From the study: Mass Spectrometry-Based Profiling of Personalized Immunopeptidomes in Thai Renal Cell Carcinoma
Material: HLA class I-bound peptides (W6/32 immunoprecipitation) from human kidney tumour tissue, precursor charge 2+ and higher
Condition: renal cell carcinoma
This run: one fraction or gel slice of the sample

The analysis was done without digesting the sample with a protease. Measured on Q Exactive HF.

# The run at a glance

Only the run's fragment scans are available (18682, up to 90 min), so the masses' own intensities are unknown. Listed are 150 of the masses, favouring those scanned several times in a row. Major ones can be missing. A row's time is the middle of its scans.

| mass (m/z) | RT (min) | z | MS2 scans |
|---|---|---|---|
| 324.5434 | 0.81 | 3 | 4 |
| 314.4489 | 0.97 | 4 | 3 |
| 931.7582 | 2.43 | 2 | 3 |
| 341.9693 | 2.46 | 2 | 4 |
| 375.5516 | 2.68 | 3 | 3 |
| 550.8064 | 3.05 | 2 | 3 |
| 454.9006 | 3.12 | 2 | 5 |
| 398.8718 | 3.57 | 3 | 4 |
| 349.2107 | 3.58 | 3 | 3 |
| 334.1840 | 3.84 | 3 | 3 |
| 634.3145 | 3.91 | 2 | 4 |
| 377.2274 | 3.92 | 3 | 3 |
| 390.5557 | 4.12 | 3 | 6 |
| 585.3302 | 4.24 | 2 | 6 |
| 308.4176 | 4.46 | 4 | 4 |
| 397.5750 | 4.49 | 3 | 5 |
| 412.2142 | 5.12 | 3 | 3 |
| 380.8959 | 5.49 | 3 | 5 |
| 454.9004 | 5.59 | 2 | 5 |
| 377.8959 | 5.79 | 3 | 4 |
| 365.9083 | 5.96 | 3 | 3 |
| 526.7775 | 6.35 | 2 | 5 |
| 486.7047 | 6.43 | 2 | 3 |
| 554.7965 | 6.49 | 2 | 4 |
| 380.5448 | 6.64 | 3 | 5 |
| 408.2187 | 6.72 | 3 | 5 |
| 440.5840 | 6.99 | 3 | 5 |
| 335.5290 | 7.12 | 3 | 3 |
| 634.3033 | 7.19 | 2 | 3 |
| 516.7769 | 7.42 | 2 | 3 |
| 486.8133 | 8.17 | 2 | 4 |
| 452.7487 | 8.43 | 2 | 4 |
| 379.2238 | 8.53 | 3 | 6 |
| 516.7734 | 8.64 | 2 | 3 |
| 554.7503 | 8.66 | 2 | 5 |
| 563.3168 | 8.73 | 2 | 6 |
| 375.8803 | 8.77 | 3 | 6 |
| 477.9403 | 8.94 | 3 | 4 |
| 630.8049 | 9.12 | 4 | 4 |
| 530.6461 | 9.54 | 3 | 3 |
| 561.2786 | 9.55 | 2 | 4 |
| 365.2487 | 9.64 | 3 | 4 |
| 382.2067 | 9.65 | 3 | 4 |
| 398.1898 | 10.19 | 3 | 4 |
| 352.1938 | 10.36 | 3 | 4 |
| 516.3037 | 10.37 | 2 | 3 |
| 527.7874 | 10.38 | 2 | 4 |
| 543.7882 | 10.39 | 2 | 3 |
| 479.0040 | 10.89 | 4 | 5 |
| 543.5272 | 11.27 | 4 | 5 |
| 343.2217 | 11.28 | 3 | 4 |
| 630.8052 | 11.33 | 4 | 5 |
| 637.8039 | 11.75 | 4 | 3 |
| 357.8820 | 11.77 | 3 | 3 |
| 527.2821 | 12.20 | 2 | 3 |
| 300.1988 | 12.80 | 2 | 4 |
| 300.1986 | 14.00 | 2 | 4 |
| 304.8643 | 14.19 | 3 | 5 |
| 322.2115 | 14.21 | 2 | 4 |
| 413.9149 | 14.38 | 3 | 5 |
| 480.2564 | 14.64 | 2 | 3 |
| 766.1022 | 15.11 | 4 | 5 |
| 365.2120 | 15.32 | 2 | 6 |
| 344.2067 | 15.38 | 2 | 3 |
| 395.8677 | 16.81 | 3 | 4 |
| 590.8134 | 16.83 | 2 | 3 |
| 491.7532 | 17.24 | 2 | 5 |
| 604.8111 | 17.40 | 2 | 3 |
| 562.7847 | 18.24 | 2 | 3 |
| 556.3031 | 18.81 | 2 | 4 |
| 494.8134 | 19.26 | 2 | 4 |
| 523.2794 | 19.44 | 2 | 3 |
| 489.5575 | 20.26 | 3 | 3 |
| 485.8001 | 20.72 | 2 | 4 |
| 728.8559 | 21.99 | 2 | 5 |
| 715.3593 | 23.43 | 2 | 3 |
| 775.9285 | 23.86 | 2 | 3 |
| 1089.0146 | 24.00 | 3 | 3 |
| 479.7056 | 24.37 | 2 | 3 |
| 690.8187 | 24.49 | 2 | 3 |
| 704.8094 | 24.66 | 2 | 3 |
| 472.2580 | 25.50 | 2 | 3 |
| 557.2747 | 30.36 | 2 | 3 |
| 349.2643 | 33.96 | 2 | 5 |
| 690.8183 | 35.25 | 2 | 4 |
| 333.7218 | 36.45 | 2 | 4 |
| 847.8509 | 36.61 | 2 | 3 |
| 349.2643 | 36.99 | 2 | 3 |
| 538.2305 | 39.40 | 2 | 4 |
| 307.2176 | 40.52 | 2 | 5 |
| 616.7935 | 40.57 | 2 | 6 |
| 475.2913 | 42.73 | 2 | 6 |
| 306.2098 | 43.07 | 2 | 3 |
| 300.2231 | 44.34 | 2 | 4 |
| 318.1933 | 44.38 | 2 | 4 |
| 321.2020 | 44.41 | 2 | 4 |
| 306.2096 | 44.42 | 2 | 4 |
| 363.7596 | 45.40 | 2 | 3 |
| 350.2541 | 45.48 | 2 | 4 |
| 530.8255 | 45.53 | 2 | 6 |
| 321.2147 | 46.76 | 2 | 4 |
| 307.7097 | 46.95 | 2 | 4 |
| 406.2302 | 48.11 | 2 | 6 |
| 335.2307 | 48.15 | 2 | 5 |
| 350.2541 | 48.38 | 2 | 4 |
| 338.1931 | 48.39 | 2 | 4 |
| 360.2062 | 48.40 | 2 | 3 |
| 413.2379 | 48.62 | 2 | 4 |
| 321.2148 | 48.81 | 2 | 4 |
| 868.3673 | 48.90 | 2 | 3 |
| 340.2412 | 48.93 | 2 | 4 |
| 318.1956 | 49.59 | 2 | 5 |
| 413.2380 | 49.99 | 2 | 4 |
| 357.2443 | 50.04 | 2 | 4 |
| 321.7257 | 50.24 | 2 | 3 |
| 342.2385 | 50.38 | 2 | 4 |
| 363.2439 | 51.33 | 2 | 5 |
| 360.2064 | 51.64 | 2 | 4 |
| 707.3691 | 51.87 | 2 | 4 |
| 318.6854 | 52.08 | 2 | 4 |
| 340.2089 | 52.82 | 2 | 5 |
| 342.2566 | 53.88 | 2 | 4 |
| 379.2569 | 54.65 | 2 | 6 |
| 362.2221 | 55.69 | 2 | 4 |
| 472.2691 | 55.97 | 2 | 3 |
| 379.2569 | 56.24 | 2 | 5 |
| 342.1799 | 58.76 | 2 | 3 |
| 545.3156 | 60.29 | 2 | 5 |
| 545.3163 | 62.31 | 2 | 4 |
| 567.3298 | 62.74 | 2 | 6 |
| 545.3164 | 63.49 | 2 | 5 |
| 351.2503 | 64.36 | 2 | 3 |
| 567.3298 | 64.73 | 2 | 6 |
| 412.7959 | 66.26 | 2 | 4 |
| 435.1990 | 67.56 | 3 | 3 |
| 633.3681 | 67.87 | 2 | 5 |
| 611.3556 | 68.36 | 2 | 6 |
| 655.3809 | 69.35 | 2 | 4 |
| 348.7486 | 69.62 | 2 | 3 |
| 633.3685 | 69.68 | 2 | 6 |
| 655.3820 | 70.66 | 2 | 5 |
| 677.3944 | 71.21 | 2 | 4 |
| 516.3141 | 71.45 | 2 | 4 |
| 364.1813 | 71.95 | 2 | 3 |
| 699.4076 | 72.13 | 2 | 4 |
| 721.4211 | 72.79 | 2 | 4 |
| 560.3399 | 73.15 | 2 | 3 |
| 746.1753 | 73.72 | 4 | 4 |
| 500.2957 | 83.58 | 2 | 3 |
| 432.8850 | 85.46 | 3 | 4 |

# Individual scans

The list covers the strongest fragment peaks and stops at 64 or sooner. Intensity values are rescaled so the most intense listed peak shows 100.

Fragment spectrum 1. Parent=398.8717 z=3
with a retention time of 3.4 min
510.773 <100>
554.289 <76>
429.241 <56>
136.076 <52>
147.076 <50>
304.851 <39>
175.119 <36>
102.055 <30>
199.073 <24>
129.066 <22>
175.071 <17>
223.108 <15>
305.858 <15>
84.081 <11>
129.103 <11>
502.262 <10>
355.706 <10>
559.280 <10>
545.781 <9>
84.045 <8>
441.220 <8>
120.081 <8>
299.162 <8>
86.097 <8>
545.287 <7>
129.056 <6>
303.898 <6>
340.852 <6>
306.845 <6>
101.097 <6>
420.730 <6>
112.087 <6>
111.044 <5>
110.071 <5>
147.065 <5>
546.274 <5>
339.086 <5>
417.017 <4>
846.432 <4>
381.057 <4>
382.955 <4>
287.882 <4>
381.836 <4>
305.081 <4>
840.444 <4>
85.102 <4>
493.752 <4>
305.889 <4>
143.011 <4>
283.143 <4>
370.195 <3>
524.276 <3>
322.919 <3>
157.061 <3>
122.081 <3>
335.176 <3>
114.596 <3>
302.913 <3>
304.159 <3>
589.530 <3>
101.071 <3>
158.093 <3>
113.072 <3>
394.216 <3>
What each peak is: 175.119 y1; 304.159 y2; 441.220 y3; 355.706 y5++; 429.241 y6++; 510.773 y7++; 340.852 y7+++; 554.289 y8++; 175.071 b2; 158.093 y1-NH3; 840.444 y6-NH3; 420.730 y6-NH3++; 502.262 y7-NH3++; 545.287 y8-H2O++; 545.781 y8-NH3++; 157.061 b2-H2O; 147.076 a2; 84.045 imm. E-H2O; 86.097 imm. L/I; 102.055 imm. E; 110.071 imm. H; 112.087 imm. R-NH3; 120.081 imm. F; 136.076 imm. Y
Plausible peptides:
1. SSYFRIHER (prob. 99%)
From: Putative zinc finger protein 833 (ZNF833P, Q6ZTB9) (or a close relative)

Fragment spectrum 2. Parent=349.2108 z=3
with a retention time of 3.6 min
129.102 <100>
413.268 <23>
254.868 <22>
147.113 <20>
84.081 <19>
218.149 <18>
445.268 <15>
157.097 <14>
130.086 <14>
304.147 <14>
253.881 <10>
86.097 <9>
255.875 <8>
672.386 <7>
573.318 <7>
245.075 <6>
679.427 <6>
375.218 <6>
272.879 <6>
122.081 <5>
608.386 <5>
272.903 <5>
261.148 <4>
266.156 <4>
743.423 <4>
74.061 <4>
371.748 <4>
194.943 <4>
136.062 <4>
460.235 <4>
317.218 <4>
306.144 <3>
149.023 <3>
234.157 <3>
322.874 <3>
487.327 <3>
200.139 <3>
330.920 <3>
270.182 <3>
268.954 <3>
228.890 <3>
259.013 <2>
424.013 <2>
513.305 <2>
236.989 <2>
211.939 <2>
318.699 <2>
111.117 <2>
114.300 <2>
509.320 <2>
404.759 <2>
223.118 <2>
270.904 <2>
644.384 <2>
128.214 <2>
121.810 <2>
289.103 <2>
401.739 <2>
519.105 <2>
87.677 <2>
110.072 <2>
What each peak is: 147.113 y1; 74.061 y1++; 218.149 y2; 317.218 y3; 487.327 y5; 371.748 y7++; 445.268 y8++; 157.097 b2; 460.235 b4; 130.086 y1-NH3; 200.139 y2-H2O; 413.268 y4-NH3; 129.102 a2; 270.182 internal-VGL; 84.081 imm. K-NH3; 86.097 imm. L/I
Plausible peptides:
1. GVM(+15.99)RVGLVAK (prob. 99%)
From: Interleukin enhancer-binding factor 3 (ILF3, Q12906)

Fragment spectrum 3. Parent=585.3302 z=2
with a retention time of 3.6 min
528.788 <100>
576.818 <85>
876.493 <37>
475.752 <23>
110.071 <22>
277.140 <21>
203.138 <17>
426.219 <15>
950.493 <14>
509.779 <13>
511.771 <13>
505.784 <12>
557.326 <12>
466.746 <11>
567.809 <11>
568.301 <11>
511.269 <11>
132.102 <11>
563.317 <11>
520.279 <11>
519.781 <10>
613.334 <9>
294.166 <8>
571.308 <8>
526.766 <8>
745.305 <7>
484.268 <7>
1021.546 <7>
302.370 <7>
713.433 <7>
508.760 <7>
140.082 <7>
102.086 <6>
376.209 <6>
What each peak is: 132.102 y1; 203.138 y2; 557.326 y6; 713.433 y7; 876.493 y8; 294.166 b2; 613.334 b4; 484.268 b8++; 519.781 b9++; 277.140 b2-NH3; 426.219 b7-NH3++; 950.493 b8-NH3; 475.752 b8-NH3++; 1021.546 b9-NH3; 511.269 b9-NH3++; 576.818 prec-NH3++; 110.071 imm. H; 511.771 b9-NH3++ iso1; 520.279 b9++ iso1
Plausible peptides:
1. HRYRPGTVAL (prob. 99%)
From: Histone H3.3 (H3-3A, P84243) (or a close relative)

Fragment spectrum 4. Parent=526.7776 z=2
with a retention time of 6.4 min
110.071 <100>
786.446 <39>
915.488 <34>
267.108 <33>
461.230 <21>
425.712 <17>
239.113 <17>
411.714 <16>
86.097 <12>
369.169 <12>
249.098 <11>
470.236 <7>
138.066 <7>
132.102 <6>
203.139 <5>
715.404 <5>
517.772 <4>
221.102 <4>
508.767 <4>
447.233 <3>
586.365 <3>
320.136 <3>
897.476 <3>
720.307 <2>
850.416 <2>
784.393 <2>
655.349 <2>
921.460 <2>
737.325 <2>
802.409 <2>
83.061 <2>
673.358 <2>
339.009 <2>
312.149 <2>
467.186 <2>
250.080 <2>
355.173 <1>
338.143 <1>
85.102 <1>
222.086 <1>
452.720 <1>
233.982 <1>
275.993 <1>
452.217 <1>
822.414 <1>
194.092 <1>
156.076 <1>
What each peak is: 132.102 y1; 203.139 y2; 586.365 y5; 715.404 y6; 786.446 y7; 915.488 y8; 267.108 b2; 338.143 b3; 467.186 b4; 312.149 b5++; 737.325 b6; 369.169 b6++; 850.416 b7; 425.712 b7++; 921.460 b8; 461.230 b8++; 897.476 y8-H2O; 249.098 b2-H2O; 320.136 b3-H2O; 720.307 b6-NH3; 452.720 b8-NH3++; 239.113 a2; 517.772 prec-H2O++; 86.097 imm. L/I; 110.071 imm. H
Plausible peptides:
1. HEAERNIAL (prob. 99%)
From: RANBP2-like and GRIP domain-containing protein 1 (RGPD1, P0DJD0) (or a close relative)

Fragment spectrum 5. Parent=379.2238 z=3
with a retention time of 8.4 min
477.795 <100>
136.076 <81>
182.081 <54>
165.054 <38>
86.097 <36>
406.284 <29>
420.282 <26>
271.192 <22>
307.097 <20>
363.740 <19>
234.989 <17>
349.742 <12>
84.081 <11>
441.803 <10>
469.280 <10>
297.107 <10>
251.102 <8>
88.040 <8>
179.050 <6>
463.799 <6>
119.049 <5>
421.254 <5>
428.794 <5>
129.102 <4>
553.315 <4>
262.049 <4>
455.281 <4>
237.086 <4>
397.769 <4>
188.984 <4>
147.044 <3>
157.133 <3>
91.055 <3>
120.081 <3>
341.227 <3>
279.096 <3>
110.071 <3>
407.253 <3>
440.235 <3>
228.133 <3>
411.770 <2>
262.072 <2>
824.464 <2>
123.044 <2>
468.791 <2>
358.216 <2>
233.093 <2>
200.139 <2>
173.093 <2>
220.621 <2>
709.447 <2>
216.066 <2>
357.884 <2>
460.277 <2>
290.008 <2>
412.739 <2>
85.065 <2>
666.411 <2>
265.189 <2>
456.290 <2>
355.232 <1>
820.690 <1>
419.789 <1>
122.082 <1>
What each peak is: 182.081 y1; 297.107 y2; 363.740 b6++; 420.282 b7++; 477.795 b8++; 279.096 y2-H2O; 709.447 b6-NH3; 411.770 b7-NH3++; 468.791 b8-H2O++; 469.280 b8-NH3++; 173.093 internal-TA; 84.081 imm. K-NH3; 86.097 imm. L/I; 88.040 imm. D; 136.076 imm. Y
Plausible peptides:
1. RRKLTALDY (prob. 90%)
From: RNA transcription, translation and transport factor protein (RTRAF, Q9Y224)

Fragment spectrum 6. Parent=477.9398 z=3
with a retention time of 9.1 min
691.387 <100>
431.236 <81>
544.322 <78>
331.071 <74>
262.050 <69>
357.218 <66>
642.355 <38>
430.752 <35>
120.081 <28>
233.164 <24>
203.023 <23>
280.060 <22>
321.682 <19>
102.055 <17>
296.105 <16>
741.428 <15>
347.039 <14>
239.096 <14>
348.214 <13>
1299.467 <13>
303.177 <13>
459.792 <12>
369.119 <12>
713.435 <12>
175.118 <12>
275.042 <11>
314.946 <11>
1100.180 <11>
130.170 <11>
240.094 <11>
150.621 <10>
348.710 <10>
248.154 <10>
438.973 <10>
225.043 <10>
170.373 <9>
What each peak is: 175.118 y1; 303.177 y2; 431.236 y3; 544.322 y4; 691.387 y5; 642.355 b5; 321.682 b5++; 741.428 b6; 120.081 b2-NH3++; 248.154 b4-H2O++; 713.435 a6; 102.055 imm. E
Plausible peptides:
1. RVKEEVFIQQR (prob. 99%)
From: von Willebrand factor (VWF, P04275)

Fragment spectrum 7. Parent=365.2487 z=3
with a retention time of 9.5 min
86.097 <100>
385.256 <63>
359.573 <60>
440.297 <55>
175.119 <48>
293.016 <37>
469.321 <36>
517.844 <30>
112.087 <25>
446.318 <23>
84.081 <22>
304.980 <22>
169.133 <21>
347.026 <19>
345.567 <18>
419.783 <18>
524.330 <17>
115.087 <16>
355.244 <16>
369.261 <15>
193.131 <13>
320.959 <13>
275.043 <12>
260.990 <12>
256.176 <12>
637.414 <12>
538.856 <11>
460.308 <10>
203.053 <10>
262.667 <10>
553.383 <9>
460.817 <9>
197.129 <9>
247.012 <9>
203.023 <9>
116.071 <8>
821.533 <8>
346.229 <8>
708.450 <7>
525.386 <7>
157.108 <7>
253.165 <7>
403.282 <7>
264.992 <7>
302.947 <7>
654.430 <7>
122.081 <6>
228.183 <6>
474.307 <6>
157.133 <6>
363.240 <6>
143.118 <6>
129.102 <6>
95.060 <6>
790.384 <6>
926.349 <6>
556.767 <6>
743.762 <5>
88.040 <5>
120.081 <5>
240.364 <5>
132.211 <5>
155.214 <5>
What each peak is: 175.119 y1; 385.256 y3; 193.131 y3++; 654.430 y5; 363.240 y6++; 419.783 y7++; 469.321 y8++; 256.176 b2; 369.261 b3; 440.297 b4; 553.383 b5; 355.244 b6++; 460.308 b8++; 157.108 y1-H2O; 524.330 y4-NH3; 262.667 y4-NH3++; 637.414 y5-NH3; 708.450 y6-NH3; 821.533 y7-NH3; 228.183 a2; 525.386 a5; 359.573 prec-NH3+++; 86.097 imm. L/I; 112.087 imm. R-NH3
Plausible peptides:
1. RVIAIRPIR (prob. 99%)
From: Lon protease homolog 2, peroxisomal (LONP2, Q86WA8)

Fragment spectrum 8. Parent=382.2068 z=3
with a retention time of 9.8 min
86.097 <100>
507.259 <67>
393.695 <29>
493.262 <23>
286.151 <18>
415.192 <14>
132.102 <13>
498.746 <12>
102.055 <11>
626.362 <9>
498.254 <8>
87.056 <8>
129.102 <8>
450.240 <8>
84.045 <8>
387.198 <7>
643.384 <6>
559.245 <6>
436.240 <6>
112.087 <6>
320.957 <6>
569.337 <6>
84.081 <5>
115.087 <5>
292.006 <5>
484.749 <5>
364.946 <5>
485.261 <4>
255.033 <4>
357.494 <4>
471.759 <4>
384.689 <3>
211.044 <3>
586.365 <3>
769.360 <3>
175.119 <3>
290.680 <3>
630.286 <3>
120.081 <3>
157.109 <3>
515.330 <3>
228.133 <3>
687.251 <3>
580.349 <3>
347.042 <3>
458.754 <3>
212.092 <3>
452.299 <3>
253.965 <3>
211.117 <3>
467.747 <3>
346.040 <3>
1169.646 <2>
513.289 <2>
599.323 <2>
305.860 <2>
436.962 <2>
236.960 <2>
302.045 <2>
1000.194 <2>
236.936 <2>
What each peak is: 132.102 y1; 515.330 y4; 586.365 y5; 643.384 y6; 286.151 b2; 415.192 b3; 559.245 b5; 630.286 b6; 393.695 b7++; 450.240 b8++; 507.259 b9++; 228.133 y2-H2O; 569.337 y5-NH3; 626.362 y6-NH3; 769.360 b7-NH3; 384.689 b7-H2O++; 498.254 b9-H2O++; 498.746 b9-NH3++; 387.198 a3; 84.045 imm. E-H2O; 86.097 imm. L/I; 87.056 imm. N; 102.055 imm. E; 112.087 imm. R-NH3
Plausible peptides:
1. REESGARINI (prob. 99%)
From: Poly(rC)-binding protein 1 (PCBP1, Q15365) (or a close relative)

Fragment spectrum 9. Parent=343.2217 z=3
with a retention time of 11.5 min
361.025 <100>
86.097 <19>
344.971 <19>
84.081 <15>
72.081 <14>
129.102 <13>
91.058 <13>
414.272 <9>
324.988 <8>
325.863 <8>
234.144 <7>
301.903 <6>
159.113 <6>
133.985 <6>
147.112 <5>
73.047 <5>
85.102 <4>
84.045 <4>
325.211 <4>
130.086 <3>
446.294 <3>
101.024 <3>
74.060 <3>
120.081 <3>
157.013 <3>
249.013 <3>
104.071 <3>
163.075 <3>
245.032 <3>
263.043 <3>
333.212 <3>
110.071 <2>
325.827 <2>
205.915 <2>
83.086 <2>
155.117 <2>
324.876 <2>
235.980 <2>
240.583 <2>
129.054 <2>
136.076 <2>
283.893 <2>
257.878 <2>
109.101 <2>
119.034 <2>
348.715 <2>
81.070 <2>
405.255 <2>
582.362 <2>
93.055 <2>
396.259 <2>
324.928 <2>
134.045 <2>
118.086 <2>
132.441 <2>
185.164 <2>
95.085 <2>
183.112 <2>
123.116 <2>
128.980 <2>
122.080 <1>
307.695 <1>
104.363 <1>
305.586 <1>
What each peak is: 147.112 y1; 74.060 y1++; 234.144 y2; 333.212 y3; 446.294 y4; 307.695 y6++; 414.272 b4; 582.362 b6; 129.102 y1-H2O; 130.086 y1-NH3; 396.259 b4-H2O; 72.081 imm. V; 84.081 imm. K-NH3; 86.097 imm. L/I
Plausible peptides:
1. KTIAPALVSK (prob. 99%)
From: Alpha-enolase (ENO1, P06733)

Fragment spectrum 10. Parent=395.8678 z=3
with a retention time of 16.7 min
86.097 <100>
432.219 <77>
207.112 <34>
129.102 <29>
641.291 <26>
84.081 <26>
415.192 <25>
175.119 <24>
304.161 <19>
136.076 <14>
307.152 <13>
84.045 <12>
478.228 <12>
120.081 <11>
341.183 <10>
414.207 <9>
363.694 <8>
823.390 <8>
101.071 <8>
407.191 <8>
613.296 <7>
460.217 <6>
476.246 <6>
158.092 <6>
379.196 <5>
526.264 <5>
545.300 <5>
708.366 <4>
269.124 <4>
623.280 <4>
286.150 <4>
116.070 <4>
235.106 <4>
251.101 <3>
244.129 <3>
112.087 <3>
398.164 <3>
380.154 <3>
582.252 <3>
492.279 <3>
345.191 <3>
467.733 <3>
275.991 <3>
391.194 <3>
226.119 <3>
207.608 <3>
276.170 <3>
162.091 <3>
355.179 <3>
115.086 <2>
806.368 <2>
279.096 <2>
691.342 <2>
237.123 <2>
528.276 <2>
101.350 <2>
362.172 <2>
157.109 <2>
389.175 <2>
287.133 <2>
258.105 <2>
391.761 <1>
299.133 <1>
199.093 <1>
What each peak is: 175.119 y1; 304.161 y2; 432.219 y3; 545.300 y4; 708.366 y5; 823.390 y6; 476.246 y7++; 235.106 b2; 478.228 b4; 641.291 b5; 157.109 y1-H2O; 158.092 y1-NH3; 286.150 y2-H2O; 287.133 y2-NH3; 414.207 y3-H2O; 415.192 y3-NH3; 207.608 y3-H2O++; 528.276 y4-NH3; 691.342 y5-NH3; 806.368 y6-NH3; 467.733 y7-NH3++; 345.191 b3-H2O; 460.217 b4-H2O; 623.280 b5-H2O; 207.112 a2; 613.296 a5; 244.129 internal-KD; 251.101 internal-DY-CO; 258.105 internal-QE; 276.170 internal-FK; 279.096 internal-DY; 391.194 internal-FKD; 407.191 internal-KDY; 84.045 imm. E-H2O; 84.081 imm. K-NH3; 86.097 imm. L/I; 101.071 imm. Q; 112.087 imm. R-NH3; 120.081 imm. F; 136.076 imm. Y
Plausible peptides:
1. SFKDYIQER (prob. 99%)
From: Protein C-ets-2 (ETS2, P15036)

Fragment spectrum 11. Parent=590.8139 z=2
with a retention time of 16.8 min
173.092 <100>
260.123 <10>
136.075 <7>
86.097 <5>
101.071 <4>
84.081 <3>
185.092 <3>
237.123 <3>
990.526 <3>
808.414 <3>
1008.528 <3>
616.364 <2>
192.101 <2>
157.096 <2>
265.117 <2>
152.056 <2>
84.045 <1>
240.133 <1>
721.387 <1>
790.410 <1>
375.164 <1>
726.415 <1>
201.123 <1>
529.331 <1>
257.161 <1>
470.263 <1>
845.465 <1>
What each peak is: 173.092 y2; 260.123 y3; 265.117 b2; 721.387 b6; 808.414 b7; 1008.528 b9; 375.164 b3-H2O; 790.410 b7-H2O; 990.526 b9-H2O; 237.123 a2; 157.096 internal-SP-CO; 185.092 internal-SP; 201.123 internal-SL; 257.161 internal-QK; 84.045 imm. Q-NH3; 84.081 imm. K-NH3; 86.097 imm. L/I; 101.071 imm. Q; 136.075 imm. Y
Plausible peptides:
1. YTQKSLSLSPG (prob. 99%)
From: Immunoglobulin gamma-1 heavy chain (P0DOX5)

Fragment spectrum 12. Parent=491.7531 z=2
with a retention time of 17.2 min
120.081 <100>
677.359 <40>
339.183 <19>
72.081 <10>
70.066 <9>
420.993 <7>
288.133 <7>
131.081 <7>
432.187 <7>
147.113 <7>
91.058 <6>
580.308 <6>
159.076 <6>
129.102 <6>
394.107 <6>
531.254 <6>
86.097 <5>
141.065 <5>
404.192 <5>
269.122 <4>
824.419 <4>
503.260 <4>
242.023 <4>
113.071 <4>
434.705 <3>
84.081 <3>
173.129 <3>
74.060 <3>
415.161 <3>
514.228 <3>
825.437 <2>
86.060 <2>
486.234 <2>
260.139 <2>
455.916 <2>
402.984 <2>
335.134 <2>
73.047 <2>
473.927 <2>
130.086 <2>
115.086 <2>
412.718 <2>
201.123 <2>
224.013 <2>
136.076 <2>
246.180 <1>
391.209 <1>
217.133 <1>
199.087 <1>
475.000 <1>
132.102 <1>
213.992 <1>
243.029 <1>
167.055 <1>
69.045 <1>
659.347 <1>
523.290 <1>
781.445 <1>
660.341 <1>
What each peak is: 147.113 y1; 246.180 y2; 523.290 y4; 580.308 y5; 677.359 y6; 339.183 y6++; 412.718 y7++; 159.076 b2; 129.102 y1-H2O; 130.086 y1-NH3; 660.341 y6-NH3; 141.065 b2-H2O; 288.133 b3-H2O; 131.081 a2; 269.122 internal-PGN; 335.134 internal-GNY; 432.187 internal-PGNY; 531.254 internal-PGNYV; 70.066 imm. P; 72.081 imm. V; 74.060 imm. T; 84.081 imm. K-NH3; 120.081 imm. F; 136.076 imm. Y
Plausible peptides:
1. GTFPGNYVK (prob. 99%)
From: Sorbin and SH3 domain-containing protein 1 (SORBS1, Q9BX66) (or a close relative)

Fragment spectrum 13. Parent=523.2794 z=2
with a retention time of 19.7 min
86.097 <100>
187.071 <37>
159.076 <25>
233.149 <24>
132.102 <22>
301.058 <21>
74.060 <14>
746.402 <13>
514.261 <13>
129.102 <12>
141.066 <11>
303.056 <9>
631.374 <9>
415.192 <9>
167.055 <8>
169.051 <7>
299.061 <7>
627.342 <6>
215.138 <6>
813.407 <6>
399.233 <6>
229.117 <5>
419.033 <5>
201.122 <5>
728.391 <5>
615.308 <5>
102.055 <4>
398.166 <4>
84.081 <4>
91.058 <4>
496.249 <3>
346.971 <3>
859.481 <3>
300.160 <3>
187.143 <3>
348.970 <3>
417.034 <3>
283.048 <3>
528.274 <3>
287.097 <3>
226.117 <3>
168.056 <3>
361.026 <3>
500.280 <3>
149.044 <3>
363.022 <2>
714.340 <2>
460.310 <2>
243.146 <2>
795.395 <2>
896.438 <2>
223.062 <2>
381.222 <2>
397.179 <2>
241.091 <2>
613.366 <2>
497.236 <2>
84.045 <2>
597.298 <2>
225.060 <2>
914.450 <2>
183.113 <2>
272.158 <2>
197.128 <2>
What each peak is: 132.102 y1; 233.149 y2; 460.310 y4; 631.374 y6; 746.402 y7; 859.481 y8; 187.071 b2; 714.340 b7; 813.407 b8; 914.450 b9; 215.138 y2-H2O; 613.366 y6-H2O; 728.391 y7-H2O; 795.395 b8-H2O; 896.438 b9-H2O; 159.076 a2; 272.158 a3; 183.113 internal-VT-H2O; 201.122 internal-VT; 229.117 internal-ID; 243.146 internal-NK; 287.097 internal-DGN; 399.233 internal-GNKV; 415.192 internal-DGNK; 74.060 imm. T; 84.045 imm. E-H2O; 84.081 imm. K-NH3; 86.097 imm. L/I; 102.055 imm. E
Plausible peptides:
1. GEIDGNKVTL (prob. 99%)
From: Nucleolin (NCL, P19338)

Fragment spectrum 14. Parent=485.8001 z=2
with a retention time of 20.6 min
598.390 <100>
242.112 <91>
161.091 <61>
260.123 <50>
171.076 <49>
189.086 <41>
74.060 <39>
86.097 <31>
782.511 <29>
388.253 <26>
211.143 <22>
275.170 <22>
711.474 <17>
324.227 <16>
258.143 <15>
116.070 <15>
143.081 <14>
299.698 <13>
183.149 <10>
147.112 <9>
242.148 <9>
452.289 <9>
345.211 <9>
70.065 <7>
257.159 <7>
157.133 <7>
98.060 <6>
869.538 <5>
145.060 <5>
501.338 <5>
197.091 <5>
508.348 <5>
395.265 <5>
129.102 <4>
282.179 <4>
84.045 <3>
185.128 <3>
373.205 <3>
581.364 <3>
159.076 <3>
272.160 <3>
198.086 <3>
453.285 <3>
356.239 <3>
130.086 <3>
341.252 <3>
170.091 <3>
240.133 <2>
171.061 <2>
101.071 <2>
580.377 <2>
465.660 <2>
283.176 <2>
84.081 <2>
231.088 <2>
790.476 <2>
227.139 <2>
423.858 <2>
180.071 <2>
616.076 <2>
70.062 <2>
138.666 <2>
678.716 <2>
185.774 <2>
What each peak is: 147.112 y1; 275.170 y2; 388.253 y3; 501.338 y4; 598.390 y5; 299.698 y5++; 711.474 y6; 356.239 y6++; 782.511 y7; 869.538 y8; 189.086 b2; 260.123 b3; 373.205 b4; 129.102 y1-H2O; 130.086 y1-NH3; 257.159 y2-H2O; 258.143 y2-NH3; 581.364 y5-NH3; 171.076 b2-H2O; 242.112 b3-H2O; 74.060 a1; 161.091 a2; 345.211 a4; 157.133 internal-AL-CO; 159.076 internal-SA; 183.149 internal-LP-CO; 185.128 internal-AL; 211.143 internal-LP; 242.148 internal-IQ; 272.160 internal-SAL; 282.179 internal-ALP; 324.227 internal-LPI; 395.265 internal-ALPI; 70.065 imm. P; 84.045 imm. Q-NH3; 84.081 imm. K-NH3; 86.097 imm. L/I; 101.071 imm. Q
Plausible peptides:
1. TSALPIIQK (prob. 99%)
From: Perilipin-2 (PLIN2, Q99541)

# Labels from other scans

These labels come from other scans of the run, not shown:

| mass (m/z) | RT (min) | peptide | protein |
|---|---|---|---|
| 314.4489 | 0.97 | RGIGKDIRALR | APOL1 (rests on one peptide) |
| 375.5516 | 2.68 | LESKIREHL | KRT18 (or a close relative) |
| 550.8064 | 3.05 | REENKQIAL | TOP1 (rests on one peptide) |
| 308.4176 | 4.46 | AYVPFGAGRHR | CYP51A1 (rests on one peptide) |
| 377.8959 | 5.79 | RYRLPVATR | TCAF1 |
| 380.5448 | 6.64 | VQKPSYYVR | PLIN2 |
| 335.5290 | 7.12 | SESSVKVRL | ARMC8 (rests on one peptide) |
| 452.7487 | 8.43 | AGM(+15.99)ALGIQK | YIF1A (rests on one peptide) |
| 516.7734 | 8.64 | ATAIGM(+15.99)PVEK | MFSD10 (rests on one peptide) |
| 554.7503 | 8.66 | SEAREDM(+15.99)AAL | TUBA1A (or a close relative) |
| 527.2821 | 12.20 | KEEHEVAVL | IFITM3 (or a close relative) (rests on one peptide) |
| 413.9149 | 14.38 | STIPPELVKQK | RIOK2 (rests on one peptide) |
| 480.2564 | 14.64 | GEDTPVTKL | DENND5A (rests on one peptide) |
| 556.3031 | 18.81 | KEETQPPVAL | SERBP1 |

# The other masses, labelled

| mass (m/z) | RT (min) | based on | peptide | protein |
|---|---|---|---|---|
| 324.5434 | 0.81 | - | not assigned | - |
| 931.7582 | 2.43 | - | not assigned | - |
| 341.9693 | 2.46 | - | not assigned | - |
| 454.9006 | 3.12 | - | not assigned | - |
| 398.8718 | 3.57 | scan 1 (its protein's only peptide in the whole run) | SSYFRIHER | ZNF833P (or a close relative) (rests on one peptide) |
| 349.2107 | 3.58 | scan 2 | GVM(+15.99)RVGLVAK | ILF3 |
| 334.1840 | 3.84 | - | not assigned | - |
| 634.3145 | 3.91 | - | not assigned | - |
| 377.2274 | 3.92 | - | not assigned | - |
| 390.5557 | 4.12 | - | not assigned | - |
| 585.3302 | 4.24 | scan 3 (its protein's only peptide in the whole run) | HRYRPGTVAL | H3-3A (or a close relative) (rests on one peptide) |
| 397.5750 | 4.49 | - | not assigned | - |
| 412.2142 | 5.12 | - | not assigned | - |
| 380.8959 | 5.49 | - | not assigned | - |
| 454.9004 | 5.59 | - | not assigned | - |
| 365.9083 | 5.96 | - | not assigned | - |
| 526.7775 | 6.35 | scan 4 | HEAERNIAL | RGPD1 (or a close relative) |
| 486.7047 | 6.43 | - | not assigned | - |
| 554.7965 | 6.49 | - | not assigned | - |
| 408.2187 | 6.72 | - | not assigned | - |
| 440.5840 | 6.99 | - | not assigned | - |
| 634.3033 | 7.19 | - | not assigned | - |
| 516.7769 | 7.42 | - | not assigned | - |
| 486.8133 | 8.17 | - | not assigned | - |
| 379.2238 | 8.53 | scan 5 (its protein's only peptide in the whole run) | RRKLTALDY | RTRAF (rests on one peptide) |
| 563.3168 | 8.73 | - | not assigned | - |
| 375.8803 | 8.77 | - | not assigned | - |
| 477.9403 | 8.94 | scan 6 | RVKEEVFIQQR | VWF |
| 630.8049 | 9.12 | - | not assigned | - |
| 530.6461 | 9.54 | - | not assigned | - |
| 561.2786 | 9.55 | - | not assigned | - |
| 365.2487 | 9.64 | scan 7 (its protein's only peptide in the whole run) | RVIAIRPIR | LONP2 (rests on one peptide) |
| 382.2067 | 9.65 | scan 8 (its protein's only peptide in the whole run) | REESGARINI | PCBP1 (or a close relative) (rests on one peptide) |
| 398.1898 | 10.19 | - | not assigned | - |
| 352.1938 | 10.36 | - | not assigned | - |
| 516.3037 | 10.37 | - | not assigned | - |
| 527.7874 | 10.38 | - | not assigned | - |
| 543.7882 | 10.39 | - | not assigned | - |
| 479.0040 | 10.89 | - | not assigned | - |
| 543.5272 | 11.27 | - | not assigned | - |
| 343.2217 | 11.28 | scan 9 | KTIAPALVSK | ENO1 |
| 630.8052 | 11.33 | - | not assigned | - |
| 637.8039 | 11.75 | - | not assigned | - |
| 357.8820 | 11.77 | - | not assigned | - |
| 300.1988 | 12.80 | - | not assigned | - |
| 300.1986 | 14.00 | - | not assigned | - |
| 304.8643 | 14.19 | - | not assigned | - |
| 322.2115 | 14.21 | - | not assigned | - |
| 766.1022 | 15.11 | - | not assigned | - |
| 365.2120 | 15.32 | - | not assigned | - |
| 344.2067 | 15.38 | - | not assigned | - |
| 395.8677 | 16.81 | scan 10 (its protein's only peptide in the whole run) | SFKDYIQER | ETS2 (rests on one peptide) |
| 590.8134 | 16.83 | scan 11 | YTQKSLSLSPG | Immunoglobulin gamma-1 heavy chain (P0DOX5) |
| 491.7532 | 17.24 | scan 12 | GTFPGNYVK | SORBS1 (or a close relative) |
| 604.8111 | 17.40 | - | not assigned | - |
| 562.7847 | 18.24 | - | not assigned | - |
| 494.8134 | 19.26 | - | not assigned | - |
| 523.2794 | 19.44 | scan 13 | GEIDGNKVTL | NCL |
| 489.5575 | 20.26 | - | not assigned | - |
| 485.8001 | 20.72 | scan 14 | TSALPIIQK | PLIN2 |
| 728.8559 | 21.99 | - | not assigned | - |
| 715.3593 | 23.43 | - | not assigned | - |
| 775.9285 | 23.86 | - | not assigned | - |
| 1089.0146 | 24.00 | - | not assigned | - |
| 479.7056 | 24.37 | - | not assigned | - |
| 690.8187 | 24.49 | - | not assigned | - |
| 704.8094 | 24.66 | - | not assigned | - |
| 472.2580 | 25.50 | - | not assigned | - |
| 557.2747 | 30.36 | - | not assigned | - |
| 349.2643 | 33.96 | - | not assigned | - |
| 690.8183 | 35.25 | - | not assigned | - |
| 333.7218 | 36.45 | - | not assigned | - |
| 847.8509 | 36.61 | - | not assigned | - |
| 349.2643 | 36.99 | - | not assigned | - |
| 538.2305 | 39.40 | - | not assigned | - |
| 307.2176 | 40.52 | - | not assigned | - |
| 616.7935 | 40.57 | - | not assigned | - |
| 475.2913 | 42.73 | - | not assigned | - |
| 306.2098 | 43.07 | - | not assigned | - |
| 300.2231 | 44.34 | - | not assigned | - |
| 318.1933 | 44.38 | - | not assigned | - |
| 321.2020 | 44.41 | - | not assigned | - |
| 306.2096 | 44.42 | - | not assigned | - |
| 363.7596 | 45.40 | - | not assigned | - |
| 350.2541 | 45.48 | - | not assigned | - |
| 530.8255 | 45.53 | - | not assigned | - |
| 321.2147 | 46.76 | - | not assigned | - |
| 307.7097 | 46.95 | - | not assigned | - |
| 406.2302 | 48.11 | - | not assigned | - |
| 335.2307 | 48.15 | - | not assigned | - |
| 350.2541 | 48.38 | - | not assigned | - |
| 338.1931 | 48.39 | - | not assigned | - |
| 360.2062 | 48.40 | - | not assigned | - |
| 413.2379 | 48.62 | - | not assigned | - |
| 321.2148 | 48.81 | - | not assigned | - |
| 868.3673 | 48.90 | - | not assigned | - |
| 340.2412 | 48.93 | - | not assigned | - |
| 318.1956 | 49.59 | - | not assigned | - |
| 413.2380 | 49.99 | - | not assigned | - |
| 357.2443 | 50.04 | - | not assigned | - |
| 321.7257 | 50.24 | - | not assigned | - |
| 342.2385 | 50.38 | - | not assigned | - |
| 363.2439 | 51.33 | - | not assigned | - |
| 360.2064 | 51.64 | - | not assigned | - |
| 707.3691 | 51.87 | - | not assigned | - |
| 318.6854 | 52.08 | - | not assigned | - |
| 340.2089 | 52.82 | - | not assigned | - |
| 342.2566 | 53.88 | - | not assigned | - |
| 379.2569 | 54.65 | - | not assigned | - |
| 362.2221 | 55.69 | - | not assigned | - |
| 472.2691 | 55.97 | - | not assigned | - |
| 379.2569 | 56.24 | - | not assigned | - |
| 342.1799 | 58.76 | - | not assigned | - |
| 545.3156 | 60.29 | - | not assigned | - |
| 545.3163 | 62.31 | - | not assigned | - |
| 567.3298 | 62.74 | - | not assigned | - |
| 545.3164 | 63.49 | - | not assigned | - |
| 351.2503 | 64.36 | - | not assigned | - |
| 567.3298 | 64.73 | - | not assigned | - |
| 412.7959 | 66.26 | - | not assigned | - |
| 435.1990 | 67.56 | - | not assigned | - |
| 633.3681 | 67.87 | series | likely a PEG-type polymer or detergent, one of a series with steps of C2H4O | - |
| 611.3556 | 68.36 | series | likely a PEG-type polymer or detergent, one of a series with steps of C2H4O | - |
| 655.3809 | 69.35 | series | likely a PEG-type polymer or detergent, one of a series with steps of C2H4O | - |
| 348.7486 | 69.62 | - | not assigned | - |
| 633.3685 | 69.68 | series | likely a PEG-type polymer or detergent, one of a series with steps of C2H4O | - |
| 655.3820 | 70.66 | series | likely a PEG-type polymer or detergent, one of a series with steps of C2H4O | - |
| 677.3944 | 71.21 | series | likely a PEG-type polymer or detergent, one of a series with steps of C2H4O | - |
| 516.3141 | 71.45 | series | likely a PEG-type polymer or detergent, one of a series with steps of C2H4O | - |
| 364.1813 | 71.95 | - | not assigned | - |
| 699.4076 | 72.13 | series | likely a PEG-type polymer or detergent, one of a series with steps of C2H4O | - |
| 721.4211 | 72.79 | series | likely a PEG-type polymer or detergent, one of a series with steps of C2H4O | - |
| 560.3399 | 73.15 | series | likely a PEG-type polymer or detergent, one of a series with steps of C2H4O | - |
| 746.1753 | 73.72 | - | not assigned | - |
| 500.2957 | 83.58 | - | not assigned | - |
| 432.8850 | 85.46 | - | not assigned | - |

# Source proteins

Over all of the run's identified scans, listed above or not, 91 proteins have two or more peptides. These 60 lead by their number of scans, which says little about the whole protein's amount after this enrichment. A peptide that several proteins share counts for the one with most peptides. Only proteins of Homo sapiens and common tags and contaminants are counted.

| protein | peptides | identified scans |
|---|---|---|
| Perilipin-2 (PLIN2, Q99541) | 3 | 7 |
| Alpha-enolase (ENO1, P06733) | 4 | 6 |
| Transcriptional regulator ATRX (ATRX, P46100) | 3 | 6 |
| Tubulin alpha-1A chain (TUBA1A, Q71U36) (or a close relative) | 2 | 6 |
| Spectrin beta chain, non-erythrocytic 1 (SPTBN1, Q01082) | 5 | 5 |
| Heat shock protein HSP 90-alpha (HSP90AA1, P07900) | 3 | 5 |
| Interleukin enhancer-binding factor 3 (ILF3, Q12906) | 3 | 5 |
| EH domain-containing protein 2 (EHD2, Q9NZN4) | 2 | 5 |
| Nucleolin (NCL, P19338) | 2 | 5 |
| Plectin (PLEC, Q15149) | 4 | 4 |
| Immunoglobulin gamma-1 heavy chain (P0DOX5) | 3 | 4 |
| Keratin, type I cytoskeletal 18 (KRT18, P05783) | 3 | 4 |
| Vigilin (HDLBP, Q00341) | 3 | 4 |
| Catenin beta-1 (CTNNB1, P35222) | 3 | 4 |
| Transforming growth factor beta-1 proprotein (TGFB1, P01137) | 3 | 4 |
| Sorbin and SH3 domain-containing protein 1 (SORBS1, Q9BX66) | 2 | 4 |
| TRPM8 channel-associated factor 1 (TCAF1, Q9Y4C2) | 2 | 4 |
| Vimentin (VIM, P08670) | 2 | 4 |
| Protein PRRC2C (PRRC2C, Q9Y520) | 3 | 3 |
| Cytoplasmic dynein 1 heavy chain 1 (DYNC1H1, Q14204) | 3 | 3 |
| A-kinase anchor protein 12 (AKAP12, Q02952) | 3 | 3 |
| Rab GDP dissociation inhibitor alpha (GDI1, P31150) | 3 | 3 |
| Myosin-9 (MYH9, P35579) | 3 | 3 |
| Protein mono-ADP-ribosyltransferase PARP14 (PARP14, Q460N5) | 3 | 3 |
| Clathrin heavy chain 1 (CLTC, Q00610) | 3 | 3 |
| Ribosome-binding protein 1 (RRBP1, Q9P2E9) | 3 | 3 |
| Formin-like protein 3 (FMNL3, Q8IVF7) | 2 | 3 |
| Poly [ADP-ribose] polymerase tankyrase-2 (TNKS2, Q9H2K2) | 2 | 3 |
| ATP-dependent RNA helicase DDX39A (DDX39A, O00148) (or a close relative) | 2 | 3 |
| RANBP2-like and GRIP domain-containing protein 1 (RGPD1, P0DJD0) (or a close relative) | 2 | 3 |
| Uncharacterized protein KIAA1671 (KIAA1671, Q9BY89) | 2 | 3 |
| Laminin subunit beta-2 (LAMB2, P55268) | 2 | 3 |
| Dehydrodolichyl diphosphate synthase complex subunit NUS1 (NUS1, Q96E22) | 2 | 3 |
| Heterogeneous nuclear ribonucleoprotein K (HNRNPK, P61978) | 2 | 3 |
| Proteasome subunit beta type-4 (PSMB4, P28070) | 2 | 3 |
| Ras-related protein Rab-5B (RAB5B, P61020) (or a close relative) | 2 | 3 |
| SERPINE1 mRNA-binding protein 1 (SERBP1, Q8NC51) | 2 | 3 |
| Transcription factor BTF3 (BTF3, P20290) (or a close relative) | 2 | 3 |
| DNA-dependent protein kinase catalytic subunit (PRKDC, P78527) | 2 | 3 |
| Rab GDP dissociation inhibitor beta (GDI2, P50395) | 2 | 3 |
| Renin receptor (ATP6AP2, O75787) | 2 | 3 |
| Large ribosomal subunit protein eL29 (RPL29, P47914) | 2 | 3 |
| Caveolae-associated protein 1 (CAVIN1, Q6NZI2) | 2 | 3 |
| RNA-binding protein 28 (RBM28, Q9NW13) | 2 | 3 |
| Selenoprotein N (SELENON, Q9NZV5) | 2 | 3 |
| Integrin beta-2 (ITGB2, P05107) | 2 | 3 |
| von Willebrand factor (VWF, P04275) | 2 | 3 |
| DNA damage-binding protein 1 (DDB1, Q16531) | 2 | 2 |
| Lysine-specific demethylase 5A (KDM5A, P29375) | 2 | 2 |
| Multiple PDZ domain protein (MPDZ, O75970) | 2 | 2 |
| E3 ubiquitin-protein ligase RNF213 (RNF213, Q63HN8) | 2 | 2 |
| Rap guanine nucleotide exchange factor 2 (RAPGEF2, Q9Y4G8) (or a close relative) | 2 | 2 |
| Spliceosome associated factor 3, U4/U6 recycling protein (SART3, Q15020) | 2 | 2 |
| Sterol regulatory element-binding protein 2 (SREBF2, Q12772) | 2 | 2 |
| Poly [ADP-ribose] polymerase tankyrase-1 (TNKS, O95271) | 2 | 2 |
| Neuroblast differentiation-associated protein AHNAK (AHNAK, Q09666) | 2 | 2 |
| Cytochrome c oxidase subunit 6C (COX6C, P09669) | 2 | 2 |
| Amino acid transporter heavy chain SLC3A1 (SLC3A1, Q07837) | 2 | 2 |
| Ciliary microtubule associated protein 1B (CIMAP1B, A8MYP8) | 2 | 2 |
| Heterogeneous nuclear ribonucleoprotein U-like protein 2 (HNRNPUL2, Q1KMD3) | 2 | 2 |